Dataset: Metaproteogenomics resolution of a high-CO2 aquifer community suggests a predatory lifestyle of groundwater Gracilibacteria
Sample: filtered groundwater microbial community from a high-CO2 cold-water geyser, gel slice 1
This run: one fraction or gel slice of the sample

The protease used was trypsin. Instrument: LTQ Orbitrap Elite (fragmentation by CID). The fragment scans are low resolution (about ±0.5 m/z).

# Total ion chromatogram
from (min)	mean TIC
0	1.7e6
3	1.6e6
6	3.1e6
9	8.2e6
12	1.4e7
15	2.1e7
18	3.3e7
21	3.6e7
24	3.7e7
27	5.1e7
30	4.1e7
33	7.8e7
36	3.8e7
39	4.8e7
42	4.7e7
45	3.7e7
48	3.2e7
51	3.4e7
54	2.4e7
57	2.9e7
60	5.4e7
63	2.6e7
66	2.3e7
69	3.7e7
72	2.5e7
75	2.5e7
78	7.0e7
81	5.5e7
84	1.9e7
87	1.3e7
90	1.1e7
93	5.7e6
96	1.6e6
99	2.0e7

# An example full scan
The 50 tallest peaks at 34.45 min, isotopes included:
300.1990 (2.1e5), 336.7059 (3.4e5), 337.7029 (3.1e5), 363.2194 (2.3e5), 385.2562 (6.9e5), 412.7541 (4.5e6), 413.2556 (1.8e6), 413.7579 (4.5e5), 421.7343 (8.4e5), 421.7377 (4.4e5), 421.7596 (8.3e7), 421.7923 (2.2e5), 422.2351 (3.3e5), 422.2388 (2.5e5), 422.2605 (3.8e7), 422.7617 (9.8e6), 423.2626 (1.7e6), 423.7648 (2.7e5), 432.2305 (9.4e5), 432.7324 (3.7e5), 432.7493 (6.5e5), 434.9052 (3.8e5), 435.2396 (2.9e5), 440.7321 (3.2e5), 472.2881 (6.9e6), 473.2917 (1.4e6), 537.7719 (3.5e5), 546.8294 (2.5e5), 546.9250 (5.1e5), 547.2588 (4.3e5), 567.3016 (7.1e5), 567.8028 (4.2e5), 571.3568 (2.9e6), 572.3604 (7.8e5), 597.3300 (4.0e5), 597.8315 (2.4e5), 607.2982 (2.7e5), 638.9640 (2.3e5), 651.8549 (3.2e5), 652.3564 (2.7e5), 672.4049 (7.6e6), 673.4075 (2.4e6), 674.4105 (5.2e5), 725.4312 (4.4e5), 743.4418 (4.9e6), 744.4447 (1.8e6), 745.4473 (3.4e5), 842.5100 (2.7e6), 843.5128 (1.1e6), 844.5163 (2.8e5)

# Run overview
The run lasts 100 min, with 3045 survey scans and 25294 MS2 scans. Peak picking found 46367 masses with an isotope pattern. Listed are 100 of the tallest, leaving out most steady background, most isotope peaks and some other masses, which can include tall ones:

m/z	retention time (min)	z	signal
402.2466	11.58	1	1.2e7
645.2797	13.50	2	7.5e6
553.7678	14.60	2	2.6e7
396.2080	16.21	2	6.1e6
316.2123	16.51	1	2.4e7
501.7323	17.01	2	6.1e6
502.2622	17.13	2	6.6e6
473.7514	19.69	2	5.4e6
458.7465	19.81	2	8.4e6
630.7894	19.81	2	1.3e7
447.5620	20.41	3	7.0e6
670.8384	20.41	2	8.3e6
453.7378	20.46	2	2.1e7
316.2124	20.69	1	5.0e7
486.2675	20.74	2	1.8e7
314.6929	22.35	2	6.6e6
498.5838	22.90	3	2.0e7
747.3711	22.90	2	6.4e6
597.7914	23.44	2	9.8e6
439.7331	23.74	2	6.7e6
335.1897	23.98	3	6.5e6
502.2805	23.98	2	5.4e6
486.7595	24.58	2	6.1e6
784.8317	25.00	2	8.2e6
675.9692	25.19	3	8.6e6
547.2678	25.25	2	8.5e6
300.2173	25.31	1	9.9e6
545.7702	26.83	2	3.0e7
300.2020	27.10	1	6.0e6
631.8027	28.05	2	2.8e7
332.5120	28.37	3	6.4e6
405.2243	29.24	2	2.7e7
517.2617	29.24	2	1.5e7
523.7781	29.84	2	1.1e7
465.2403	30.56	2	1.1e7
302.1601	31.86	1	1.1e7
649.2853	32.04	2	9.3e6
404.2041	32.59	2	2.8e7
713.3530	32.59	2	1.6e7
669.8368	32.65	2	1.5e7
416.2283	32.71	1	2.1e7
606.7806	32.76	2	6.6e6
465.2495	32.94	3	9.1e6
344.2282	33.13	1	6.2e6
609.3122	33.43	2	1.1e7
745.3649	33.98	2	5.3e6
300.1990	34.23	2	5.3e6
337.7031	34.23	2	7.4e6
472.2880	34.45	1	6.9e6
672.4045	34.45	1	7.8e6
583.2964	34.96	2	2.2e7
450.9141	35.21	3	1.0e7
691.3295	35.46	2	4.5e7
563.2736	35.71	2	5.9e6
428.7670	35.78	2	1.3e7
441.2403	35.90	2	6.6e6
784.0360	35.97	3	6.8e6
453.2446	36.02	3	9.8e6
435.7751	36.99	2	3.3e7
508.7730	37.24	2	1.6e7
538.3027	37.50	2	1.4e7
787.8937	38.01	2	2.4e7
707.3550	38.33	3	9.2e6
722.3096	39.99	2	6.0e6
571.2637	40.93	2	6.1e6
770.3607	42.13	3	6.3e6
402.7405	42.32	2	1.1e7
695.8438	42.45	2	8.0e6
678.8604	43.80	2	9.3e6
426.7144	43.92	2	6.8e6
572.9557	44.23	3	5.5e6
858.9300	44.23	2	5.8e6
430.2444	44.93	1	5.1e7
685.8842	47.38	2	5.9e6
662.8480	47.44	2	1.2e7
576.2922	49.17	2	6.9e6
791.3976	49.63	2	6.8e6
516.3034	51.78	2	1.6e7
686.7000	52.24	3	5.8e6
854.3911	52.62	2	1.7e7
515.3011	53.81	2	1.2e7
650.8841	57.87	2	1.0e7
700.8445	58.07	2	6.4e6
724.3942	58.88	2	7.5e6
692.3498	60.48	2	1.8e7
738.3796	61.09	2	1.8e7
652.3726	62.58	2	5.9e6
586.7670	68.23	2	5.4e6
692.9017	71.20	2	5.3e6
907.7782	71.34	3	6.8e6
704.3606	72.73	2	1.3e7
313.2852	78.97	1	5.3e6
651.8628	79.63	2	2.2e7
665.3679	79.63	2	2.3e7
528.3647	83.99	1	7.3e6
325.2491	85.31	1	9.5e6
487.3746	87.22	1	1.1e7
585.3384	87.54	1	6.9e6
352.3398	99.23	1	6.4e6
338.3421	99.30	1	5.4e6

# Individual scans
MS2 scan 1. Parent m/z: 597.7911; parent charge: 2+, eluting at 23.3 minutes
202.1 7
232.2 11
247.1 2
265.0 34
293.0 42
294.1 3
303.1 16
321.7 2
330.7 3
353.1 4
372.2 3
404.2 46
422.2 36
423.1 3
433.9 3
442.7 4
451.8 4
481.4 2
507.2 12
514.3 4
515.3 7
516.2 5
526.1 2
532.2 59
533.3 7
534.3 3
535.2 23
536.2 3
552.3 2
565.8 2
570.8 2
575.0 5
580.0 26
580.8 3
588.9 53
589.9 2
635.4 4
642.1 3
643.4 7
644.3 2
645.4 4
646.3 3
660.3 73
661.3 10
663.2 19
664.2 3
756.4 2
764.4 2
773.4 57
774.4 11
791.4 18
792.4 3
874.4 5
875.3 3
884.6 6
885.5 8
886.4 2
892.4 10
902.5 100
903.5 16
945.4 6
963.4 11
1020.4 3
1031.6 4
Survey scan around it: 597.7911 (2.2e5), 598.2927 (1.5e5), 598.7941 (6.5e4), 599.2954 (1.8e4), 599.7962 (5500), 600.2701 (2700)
Fragment annotation:
ion	m/z
y2 +GR	232.2
y3 +A	303.1
y4 +T	404.2
y5 +Q	532.2
y6 +Q	660.3
y6²⁺	330.7
y7 +L	773.4
y8 +E	902.5
y8²⁺	451.8
y9 +E	1031.6
b2 +YE	293.0
b3 +E	422.2
b4 +L	535.2
b5 +Q	663.2
b6 +Q	791.4
b7 +T	892.4
b8 +A	963.4
b9 +G	1020.4
y5-H2O	514.3
y5-NH3	515.3
y6-NH3	643.4
y7-NH3	756.4
y8-NH3	885.5
b7-H2O	874.4
b8-H2O	945.4
a2	265.0
a4	507.2
precursor-H2O²⁺	588.9
b3 iso1	423.1
y5 iso1	533.3
b4 iso1	536.2
y6-NH3 iso1	644.3
y6 iso1	661.3
b5 iso1	664.2
y7 iso1	774.4
b6 iso1	792.4
y8-NH3 iso1	886.4
y8 iso1	903.5
Sequence: YEELQQTAGR
Confidence in the match: 0.99
Runners-up: none close

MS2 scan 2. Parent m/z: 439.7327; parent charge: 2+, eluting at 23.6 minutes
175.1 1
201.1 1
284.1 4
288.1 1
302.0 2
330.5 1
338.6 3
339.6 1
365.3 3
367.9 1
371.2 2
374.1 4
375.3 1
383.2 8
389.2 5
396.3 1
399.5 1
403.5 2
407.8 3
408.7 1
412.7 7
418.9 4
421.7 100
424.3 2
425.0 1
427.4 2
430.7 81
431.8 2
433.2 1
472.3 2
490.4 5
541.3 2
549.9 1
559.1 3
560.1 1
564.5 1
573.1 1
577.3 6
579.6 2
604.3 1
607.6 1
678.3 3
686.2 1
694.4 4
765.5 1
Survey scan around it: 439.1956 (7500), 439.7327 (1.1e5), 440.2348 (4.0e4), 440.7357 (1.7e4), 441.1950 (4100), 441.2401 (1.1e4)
Fragment annotation:
ion	m/z
y5	577.3
y6 +T	678.3
y7²⁺ +S	383.2
b3-H2O	284.1
precursor-H2O²⁺	430.7
Sequence: [Acetyl]-ASTSTTIR
Confidence in the match: 0.99
Runners-up: none close

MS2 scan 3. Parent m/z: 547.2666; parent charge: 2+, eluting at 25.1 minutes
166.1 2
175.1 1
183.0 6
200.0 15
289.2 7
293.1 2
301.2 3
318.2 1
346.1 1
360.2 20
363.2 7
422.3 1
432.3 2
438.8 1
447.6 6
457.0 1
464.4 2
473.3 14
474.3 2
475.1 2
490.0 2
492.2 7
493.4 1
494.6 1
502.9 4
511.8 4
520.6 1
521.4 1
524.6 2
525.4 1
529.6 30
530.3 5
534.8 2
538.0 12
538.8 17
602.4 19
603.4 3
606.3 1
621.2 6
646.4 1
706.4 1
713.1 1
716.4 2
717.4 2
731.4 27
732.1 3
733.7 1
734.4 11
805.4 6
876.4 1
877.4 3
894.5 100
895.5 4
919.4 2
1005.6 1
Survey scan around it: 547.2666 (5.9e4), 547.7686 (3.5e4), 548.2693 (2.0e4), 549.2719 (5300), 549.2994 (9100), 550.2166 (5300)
Fragment annotation:
ion	m/z
y2 +NR	289.2
y3 +A	360.2
y4 +I	473.3
y5 +E	602.4
y6 +E	731.4
y7 +Y	894.5
y8²⁺ +Q	511.8
b2 +AQ	200.0
b3 +Y	363.2
b4 +E	492.2
b5 +E	621.2
b6 +I	734.4
b7 +A	805.4
b8 +N	919.4
y7-NH3	877.4
y8-H2O²⁺	502.9
b2-NH3	183.0
b4-NH3	475.1
precursor-H2O²⁺	538.0
y7 iso1	895.5
Sequence: AQYEEIANR
Confidence in the match: 0.99
Runners-up: none close

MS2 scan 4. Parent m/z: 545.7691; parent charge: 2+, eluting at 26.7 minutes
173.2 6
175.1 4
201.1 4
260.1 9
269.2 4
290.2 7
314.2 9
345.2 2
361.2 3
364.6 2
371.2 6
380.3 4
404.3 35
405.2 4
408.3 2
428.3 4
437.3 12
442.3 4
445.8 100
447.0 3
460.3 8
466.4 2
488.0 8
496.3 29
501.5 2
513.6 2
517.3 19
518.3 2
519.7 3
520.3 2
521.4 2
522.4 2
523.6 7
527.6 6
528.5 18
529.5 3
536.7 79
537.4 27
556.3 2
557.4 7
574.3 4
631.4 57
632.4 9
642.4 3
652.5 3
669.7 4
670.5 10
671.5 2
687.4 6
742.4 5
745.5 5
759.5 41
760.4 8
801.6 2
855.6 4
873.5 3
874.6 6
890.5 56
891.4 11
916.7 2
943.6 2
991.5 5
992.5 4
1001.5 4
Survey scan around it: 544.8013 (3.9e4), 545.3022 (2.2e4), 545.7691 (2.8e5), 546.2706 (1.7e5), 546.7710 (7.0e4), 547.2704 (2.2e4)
Fragment annotation:
ion	m/z
y1 +R	175.1
y2 +D	290.2
y3 +N	404.3
y4 +L	517.3
y5 +N	631.4
y6 +Q	759.5
y6²⁺	380.3
y7 +M	890.5
y7²⁺	445.8
y8 +T	991.5
y8²⁺	496.3
b2 +VT	201.1
b4 +MQ	460.3
b5 +N	574.3
b6 +L	687.4
b7 +N	801.6
y6-NH3	742.4
y7-NH3	873.5
b3-H2O	314.2
b4-H2O	442.3
b5-H2O	556.3
b5-NH3	557.4
b6-NH3	670.5
a2	173.2
precursor-H2O²⁺	536.7
y3 iso1	405.2
y4 iso1	518.3
y5 iso1	632.4
b6-NH3 iso1	671.5
y6 iso1	760.4
y7 iso1	891.4
y8 iso1	992.5
Sequence: VTMQNLNDR
Confidence in the match: 0.99
Runners-up: none close

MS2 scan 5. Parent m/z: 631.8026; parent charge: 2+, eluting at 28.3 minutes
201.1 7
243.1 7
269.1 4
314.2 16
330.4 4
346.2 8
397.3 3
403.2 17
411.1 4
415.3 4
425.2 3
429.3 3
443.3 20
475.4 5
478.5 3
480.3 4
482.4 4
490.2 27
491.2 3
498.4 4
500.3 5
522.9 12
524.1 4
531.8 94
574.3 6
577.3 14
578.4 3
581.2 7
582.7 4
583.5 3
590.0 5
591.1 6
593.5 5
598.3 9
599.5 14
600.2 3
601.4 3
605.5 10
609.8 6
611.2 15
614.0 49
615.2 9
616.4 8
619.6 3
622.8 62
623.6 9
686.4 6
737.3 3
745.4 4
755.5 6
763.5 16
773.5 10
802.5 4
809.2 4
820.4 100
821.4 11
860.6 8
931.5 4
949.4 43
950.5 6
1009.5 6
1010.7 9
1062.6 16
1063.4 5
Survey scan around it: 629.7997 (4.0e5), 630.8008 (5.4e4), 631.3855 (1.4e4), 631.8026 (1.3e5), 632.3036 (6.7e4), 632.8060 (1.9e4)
Fragment annotation:
ion	m/z
y4	346.2
y5 +G	403.2
y6 +S	490.2
y7 +S	577.3
y9 +EG	763.5
y10 +G	820.4
y11 +E	949.4
y11²⁺	475.4
y12 +L	1062.6
y12²⁺	531.8
b2 +SL	201.1
b3 +L	314.2
b4 +E	443.3
b5 +G	500.3
b7 +EG	686.4
b8 +S	773.5
b9 +S	860.6
y8-H2O	616.4
y11-H2O	931.5
y12-H2O²⁺	522.9
b4-H2O	425.2
b5-H2O	482.4
b6-H2O	611.2
b8-H2O	755.5
a4	415.3
a6	601.4
precursor-H2O²⁺	622.8
y6 iso1	491.2
y7 iso1	578.4
y10 iso1	821.4
y11 iso1	950.5
Sequence: SLLEGEGSSGGGGR
Confidence in the match: 0.99
Runners-up: none close

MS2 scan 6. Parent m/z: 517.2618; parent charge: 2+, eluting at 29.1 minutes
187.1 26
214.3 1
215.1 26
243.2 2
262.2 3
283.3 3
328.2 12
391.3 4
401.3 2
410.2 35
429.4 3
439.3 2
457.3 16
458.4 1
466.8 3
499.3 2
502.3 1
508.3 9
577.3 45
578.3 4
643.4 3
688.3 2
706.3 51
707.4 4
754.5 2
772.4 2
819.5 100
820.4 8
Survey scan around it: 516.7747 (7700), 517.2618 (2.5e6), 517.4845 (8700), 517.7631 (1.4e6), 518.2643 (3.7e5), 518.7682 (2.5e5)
Fragment annotation:
ion	m/z
y2 +SR	262.2
y3 +E	391.3
y5 +GE	577.3
y6 +E	706.3
y7 +L	819.5
y7²⁺	410.2
y8²⁺ +L	466.8
b2 +TL	215.1
b3 +L	328.2
b4 +E	457.3
b6 +GE	643.4
b7 +E	772.4
y4-H2O	502.3
y6-H2O	688.3
y7-H2O²⁺	401.3
b4-H2O	439.3
b7-H2O	754.5
a2	187.1
a4	429.4
precursor-H2O²⁺	508.3
b4 iso1	458.4
y5 iso1	578.3
y6 iso1	707.4
y7 iso1	820.4
Sequence: TLLEGEESR
Confidence in the match: 0.99
Runners-up: none close

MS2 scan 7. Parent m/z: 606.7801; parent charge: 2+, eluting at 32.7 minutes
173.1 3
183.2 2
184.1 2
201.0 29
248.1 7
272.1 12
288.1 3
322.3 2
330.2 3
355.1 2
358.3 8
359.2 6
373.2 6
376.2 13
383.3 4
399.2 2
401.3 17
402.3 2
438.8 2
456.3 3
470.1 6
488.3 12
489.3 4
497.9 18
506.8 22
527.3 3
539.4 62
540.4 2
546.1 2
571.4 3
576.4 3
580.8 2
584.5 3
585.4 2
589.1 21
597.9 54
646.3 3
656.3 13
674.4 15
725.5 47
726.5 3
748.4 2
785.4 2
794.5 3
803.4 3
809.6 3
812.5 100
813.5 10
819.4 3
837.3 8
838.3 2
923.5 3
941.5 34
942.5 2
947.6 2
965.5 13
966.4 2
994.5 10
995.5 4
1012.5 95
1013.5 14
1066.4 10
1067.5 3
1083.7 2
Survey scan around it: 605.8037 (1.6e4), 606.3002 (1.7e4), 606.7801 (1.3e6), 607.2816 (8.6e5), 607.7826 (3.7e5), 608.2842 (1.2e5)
Fragment annotation:
ion	m/z
y2 +TK	248.1
y3 +Q	376.2
y4 +Y	539.4
y5 +W	725.5
y6 +S	812.5
y7 +E	941.5
y8 +A	1012.5
y8²⁺	506.8
y9²⁺ +E	571.4
b2 +AE	201.0
b3 +A	272.1
b4 +E	401.3
b5 +S	488.3
b6 +W	674.4
b7 +Y	837.3
b8 +Q	965.5
b9 +T	1066.4
y3-H2O	358.3
y6-H2O	794.5
y7-H2O	923.5
y8-H2O	994.5
y8-H2O²⁺	497.9
b2-H2O	183.2
b4-H2O	383.3
b6-H2O	656.3
b7-H2O	819.4
a2	173.1
a4	373.2
a6	646.3
precursor-H2O²⁺	597.9
b4 iso1	402.3
b5 iso1	489.3
y4 iso1	540.4
y5 iso1	726.5
y6 iso1	813.5
b7 iso1	838.3
y7 iso1	942.5
b8 iso1	966.4
y8 iso1	1013.5
b9 iso1	1067.5
Sequence: AEAESWYQTK
Confidence in the match: 0.99
Runners-up: none close

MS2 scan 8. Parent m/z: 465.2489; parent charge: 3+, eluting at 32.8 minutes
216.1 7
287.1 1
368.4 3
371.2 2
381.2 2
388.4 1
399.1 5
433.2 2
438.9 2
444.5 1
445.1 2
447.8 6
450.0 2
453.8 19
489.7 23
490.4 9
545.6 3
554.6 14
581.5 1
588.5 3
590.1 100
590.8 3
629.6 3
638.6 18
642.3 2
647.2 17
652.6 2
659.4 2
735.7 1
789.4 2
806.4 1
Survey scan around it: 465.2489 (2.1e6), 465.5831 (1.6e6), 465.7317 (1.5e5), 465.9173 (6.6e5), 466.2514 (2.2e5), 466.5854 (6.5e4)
Fragment annotation:
ion	m/z
y5	588.5
y6²⁺ +F	368.4
y9²⁺ +ENE	554.6
y10²⁺ +A	590.1
y11²⁺ +N	647.2
b2 +TN	216.1
b6	659.4
b7 +F	806.4
y9-H2O²⁺	545.6
b4-NH3	399.1
b6-NH3	642.3
y8²⁺ or y4	489.7
Sequence: TNAENEFVTIKK
Confidence in the match: 0.99
Runners-up: none close

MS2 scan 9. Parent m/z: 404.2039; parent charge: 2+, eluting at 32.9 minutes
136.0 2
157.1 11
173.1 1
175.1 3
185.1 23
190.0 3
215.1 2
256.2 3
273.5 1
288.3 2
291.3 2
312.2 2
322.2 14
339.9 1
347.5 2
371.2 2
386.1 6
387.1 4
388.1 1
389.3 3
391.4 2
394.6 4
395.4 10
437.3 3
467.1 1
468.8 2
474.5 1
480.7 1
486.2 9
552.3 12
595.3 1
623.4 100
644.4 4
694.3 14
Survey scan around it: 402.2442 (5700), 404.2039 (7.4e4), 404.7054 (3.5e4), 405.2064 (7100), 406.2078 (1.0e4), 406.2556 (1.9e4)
Fragment annotation:
ion	m/z
y1 +R	175.1
y2 +F	322.2
y3 +D	437.3
y4 +D	552.3
y5 +A	623.4
y6 +A	694.3
b2 +LA	185.1
b3 +A	256.2
b4 +D	371.2
b5 +D	486.2
a2 or y1-H2O	157.1
precursor-H2O²⁺	395.4
Sequence: LAADDFR
Confidence in the match: 0.99
Runners-up: none close

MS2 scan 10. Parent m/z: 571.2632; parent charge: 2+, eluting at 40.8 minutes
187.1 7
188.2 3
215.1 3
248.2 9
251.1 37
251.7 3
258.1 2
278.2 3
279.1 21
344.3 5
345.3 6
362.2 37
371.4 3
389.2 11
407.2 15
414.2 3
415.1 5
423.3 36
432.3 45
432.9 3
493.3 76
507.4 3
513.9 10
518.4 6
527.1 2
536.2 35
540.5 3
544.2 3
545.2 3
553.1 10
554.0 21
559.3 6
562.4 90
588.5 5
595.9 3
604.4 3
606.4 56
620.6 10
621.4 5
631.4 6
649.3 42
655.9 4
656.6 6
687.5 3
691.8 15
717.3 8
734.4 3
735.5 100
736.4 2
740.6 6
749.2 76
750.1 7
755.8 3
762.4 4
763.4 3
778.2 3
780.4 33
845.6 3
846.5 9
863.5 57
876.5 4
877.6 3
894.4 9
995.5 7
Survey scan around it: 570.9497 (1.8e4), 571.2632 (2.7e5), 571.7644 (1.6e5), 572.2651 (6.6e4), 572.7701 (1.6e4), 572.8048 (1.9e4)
Fragment annotation:
ion	m/z
y2 +TK	248.2
y3 +N	362.2
y4 +M	493.3
y5 +L	606.4
y6 +E	735.5
y7 +Q	863.5
y7²⁺	432.3
y8²⁺ +Y	513.9
b2 +DY	279.1
b3 +Q	407.2
b4 +E	536.2
b5 +L	649.3
b6 +M	780.4
b7 +N	894.4
b8 +T	995.5
y3-H2O	344.3
y3-NH3	345.3
y6-H2O	717.3
y7-NH3	846.5
b3-H2O	389.2
b6-H2O	762.4
b7-H2O	876.5
a2	251.1
precursor-H2O²⁺	562.4
y6 iso1	736.4
Sequence: DYQELMNTK
Confidence in the match: 0.99
Runners-up: none close

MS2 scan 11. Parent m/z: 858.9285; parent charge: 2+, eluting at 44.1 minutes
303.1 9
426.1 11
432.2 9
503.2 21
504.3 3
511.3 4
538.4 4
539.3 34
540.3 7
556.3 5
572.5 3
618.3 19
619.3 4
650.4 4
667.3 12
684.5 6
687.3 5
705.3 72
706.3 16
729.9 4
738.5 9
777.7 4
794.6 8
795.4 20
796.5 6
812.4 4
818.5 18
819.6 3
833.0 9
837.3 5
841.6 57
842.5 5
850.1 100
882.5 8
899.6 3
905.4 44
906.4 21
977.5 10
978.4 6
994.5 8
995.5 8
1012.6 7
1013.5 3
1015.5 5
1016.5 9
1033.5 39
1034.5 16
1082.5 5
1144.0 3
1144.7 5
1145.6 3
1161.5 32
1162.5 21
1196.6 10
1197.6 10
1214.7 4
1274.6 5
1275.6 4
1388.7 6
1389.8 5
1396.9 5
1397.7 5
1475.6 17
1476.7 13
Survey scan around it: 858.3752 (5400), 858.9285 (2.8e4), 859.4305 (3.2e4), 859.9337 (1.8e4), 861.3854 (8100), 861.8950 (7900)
Fragment annotation:
ion	m/z
y2 +QR	303.1
y3 +E	432.2
y4 +A	503.2
y5 +D	618.3
y6 +S	705.3
y7 +I	818.5
y8 +S	905.4
y9 +Q	1033.5
y10 +Q	1161.5
y11 +L	1274.6
y12 +N	1388.7
y13 +S	1475.6
y13²⁺	738.5
b5	556.3
b6 +Q	684.5
b7 +Q	812.4
b8 +S	899.6
b9 +I	1012.6
b11 +SD	1214.7
y6-H2O	687.3
y9-H2O	1015.5
y9-NH3	1016.5
b4-NH3	426.1
b5-H2O	538.4
b5-NH3	539.3
b6-NH3	667.3
b7-NH3	795.4
b8-NH3	882.5
b9-H2O	994.5
b9-NH3	995.5
b10-NH3	1082.5
b11-H2O	1196.6
b11-NH3	1197.6
b13-NH3	1397.7
precursor-H2O²⁺	850.1
y4 iso1	504.3
b5-NH3 iso1	540.3
y5 iso1	619.3
y6 iso1	706.3
b7-NH3 iso1	796.5
y7 iso1	819.6
y8 iso1	906.4
b9 iso1	1013.5
y9 iso1	1034.5
y10 iso1	1162.5
y11 iso1	1275.6
y12 iso1	1389.8
y13 iso1	1476.7
Sequence: QISNLQQSISDAEQR
Confidence in the match: 0.99
Runners-up: none close

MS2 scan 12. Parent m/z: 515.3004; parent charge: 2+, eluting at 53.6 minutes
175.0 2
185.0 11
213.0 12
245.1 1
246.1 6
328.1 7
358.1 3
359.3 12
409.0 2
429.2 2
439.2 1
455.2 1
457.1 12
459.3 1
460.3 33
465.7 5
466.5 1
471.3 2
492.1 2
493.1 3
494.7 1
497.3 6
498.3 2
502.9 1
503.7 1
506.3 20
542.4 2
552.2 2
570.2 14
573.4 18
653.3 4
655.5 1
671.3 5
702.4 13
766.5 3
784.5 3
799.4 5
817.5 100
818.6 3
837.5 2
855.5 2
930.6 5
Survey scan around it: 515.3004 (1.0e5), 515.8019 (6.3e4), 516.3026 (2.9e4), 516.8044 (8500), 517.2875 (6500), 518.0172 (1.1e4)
Fragment annotation:
ion	m/z
y2 +AR	246.1
y3 +L	359.3
y4 +T	460.3
y5 +L	573.4
y6 +E	702.4
y7 +D	817.5
y8 +L	930.6
y8²⁺	465.7
b2 +VL	213.0
b3 +D	328.1
b4 +E	457.1
b5 +L	570.2
b6 +T	671.3
b7 +L	784.5
b8 +A	855.5
y7-H2O	799.4
b4-H2O	439.2
b5-H2O	552.2
b6-H2O	653.3
b7-H2O	766.5
b8-H2O	837.5
a2	185.0
a4	429.2
a5	542.4
precursor-H2O²⁺	506.3
y7 iso1	818.6
Sequence: VLDELTLAR
Confidence in the match: 0.99
Runners-up: none close

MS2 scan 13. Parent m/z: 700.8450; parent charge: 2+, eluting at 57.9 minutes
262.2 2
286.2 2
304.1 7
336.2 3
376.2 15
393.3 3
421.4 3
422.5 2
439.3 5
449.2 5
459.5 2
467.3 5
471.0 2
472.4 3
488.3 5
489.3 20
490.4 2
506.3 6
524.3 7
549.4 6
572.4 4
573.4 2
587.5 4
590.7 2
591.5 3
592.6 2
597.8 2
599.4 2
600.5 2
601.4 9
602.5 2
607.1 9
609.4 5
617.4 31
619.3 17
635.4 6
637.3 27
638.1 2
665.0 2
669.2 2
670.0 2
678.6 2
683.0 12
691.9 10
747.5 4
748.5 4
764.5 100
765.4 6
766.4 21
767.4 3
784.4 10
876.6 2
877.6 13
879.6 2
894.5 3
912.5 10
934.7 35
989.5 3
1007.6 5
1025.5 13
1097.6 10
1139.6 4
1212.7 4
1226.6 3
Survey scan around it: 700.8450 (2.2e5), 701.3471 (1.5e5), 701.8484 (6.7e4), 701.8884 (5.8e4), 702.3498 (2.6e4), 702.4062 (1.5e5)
Fragment annotation:
ion	m/z
y2 +SR	262.2
y3 +N	376.2
y4 +I	489.3
y5 +Q	617.4
y6 +F	764.5
y7 +I	877.6
y8 +G	934.7
y9 +Y	1097.6
y9²⁺	549.4
y10 +D	1212.7
y10²⁺	607.1
b3 +STD	304.1
b4 +Y	467.3
b5 +G	524.3
b6 +I	637.3
b7 +F	784.4
b8 +Q	912.5
b9 +I	1025.5
b10 +N	1139.6
b11 +S	1226.6
y4-NH3	472.4
y6-NH3	747.5
b3-H2O	286.2
b4-H2O	449.2
b5-H2O	506.3
b6-H2O	619.3
b7-H2O	766.4
b8-H2O	894.5
b9-H2O	1007.6
a6	609.4
precursor-H2O²⁺	691.9
y4 iso1	490.4
y6 iso1	765.4
b7-H2O iso1	767.4
Sequence: STDYGIFQINSR
Confidence in the match: 0.99
Runners-up: none close

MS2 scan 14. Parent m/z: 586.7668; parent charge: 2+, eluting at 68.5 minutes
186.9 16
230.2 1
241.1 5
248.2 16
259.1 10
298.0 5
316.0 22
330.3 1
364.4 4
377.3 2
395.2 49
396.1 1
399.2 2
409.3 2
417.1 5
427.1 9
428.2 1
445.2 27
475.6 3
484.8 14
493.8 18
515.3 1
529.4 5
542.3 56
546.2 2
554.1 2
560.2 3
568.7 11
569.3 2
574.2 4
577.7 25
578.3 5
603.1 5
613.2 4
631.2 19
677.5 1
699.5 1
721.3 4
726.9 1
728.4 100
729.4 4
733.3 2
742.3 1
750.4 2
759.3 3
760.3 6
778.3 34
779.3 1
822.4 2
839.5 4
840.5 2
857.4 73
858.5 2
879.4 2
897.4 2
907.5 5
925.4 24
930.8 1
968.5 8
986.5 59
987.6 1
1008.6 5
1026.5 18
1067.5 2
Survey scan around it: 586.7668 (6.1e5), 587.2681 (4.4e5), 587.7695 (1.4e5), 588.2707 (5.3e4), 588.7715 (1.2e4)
Fragment annotation:
ion	m/z
y2 +TK	248.2
y3 +F	395.2
y4 +F	542.3
y5 +W	728.4
y6 +E	857.4
y7 +E	986.5
y7²⁺	493.8
y8²⁺ +A	529.4
b2 +DA	186.9
b3 +E	316.0
b4 +E	445.2
b5 +W	631.2
b6 +F	778.3
b7 +F	925.4
b8 +T	1026.5
y3-H2O	377.3
y6-H2O	839.5
y7-H2O	968.5
y7-H2O²⁺	484.8
b3-H2O	298.0
b4-H2O	427.1
b5-H2O	613.2
b6-H2O	760.3
b7-H2O	907.5
b8-H2O	1008.6
a4	417.1
a7	897.4
precursor-H2O²⁺	577.7
y3 iso1	396.1
b4-H2O iso1	428.2
y5 iso1	729.4
b6 iso1	779.3
y6-H2O iso1	840.5
y6 iso1	858.5
y7 iso1	987.6
Sequence: DAEEWFFTK
Confidence in the match: 0.99
Runners-up: none close

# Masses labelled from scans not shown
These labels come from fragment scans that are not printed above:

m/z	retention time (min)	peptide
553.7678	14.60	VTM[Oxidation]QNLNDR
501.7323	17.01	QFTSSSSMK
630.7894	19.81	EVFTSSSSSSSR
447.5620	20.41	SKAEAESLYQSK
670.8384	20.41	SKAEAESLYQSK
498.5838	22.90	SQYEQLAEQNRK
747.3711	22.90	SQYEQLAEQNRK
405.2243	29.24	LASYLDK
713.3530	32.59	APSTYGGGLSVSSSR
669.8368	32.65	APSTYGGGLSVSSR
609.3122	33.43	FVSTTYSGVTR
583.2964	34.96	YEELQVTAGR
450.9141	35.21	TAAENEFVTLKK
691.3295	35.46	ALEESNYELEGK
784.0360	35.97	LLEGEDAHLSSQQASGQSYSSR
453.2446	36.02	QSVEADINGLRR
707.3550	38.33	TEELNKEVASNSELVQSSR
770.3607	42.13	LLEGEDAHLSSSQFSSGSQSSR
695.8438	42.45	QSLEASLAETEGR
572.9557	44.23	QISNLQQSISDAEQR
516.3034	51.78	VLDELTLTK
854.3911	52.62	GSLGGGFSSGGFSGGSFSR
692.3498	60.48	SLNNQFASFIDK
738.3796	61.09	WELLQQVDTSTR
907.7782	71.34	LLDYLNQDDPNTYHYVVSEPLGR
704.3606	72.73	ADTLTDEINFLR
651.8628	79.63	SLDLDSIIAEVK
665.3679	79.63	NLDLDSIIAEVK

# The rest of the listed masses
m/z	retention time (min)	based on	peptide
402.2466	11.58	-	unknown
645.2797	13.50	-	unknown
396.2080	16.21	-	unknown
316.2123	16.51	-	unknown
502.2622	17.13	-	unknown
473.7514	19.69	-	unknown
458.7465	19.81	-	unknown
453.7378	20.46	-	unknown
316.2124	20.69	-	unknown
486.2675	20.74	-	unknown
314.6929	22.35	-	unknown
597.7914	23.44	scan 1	YEELQQTAGR
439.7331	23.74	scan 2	[Acetyl]-ASTSTTIR
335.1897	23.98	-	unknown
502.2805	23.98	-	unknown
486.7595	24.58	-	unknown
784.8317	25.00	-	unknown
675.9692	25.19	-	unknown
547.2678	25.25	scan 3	AQYEEIANR
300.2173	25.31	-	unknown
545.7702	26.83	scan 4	VTMQNLNDR
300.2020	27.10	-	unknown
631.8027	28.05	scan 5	SLLEGEGSSGGGGR
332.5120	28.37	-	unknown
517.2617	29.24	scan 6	TLLEGEESR
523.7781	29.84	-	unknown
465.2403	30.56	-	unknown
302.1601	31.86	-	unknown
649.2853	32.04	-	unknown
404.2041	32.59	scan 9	LAADDFR
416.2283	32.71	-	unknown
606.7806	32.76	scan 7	AEAESWYQTK
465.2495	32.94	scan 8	TNAENEFVTIKK
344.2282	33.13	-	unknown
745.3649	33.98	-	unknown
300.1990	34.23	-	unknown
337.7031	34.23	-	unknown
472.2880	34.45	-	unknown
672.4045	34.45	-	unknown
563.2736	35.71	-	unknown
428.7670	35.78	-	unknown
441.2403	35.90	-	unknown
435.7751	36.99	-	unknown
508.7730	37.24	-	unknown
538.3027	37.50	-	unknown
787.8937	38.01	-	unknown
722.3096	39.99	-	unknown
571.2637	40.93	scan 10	DYQELMNTK
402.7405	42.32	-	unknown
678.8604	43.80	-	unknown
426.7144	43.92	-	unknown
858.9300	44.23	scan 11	QISNLQQSISDAEQR
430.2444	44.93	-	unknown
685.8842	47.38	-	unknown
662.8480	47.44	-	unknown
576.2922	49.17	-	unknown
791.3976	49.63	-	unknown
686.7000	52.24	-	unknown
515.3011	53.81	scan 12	VLDELTLAR
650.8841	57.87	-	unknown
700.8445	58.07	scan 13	STDYGIFQINSR
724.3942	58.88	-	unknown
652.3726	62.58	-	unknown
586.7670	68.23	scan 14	DAEEWFFTK
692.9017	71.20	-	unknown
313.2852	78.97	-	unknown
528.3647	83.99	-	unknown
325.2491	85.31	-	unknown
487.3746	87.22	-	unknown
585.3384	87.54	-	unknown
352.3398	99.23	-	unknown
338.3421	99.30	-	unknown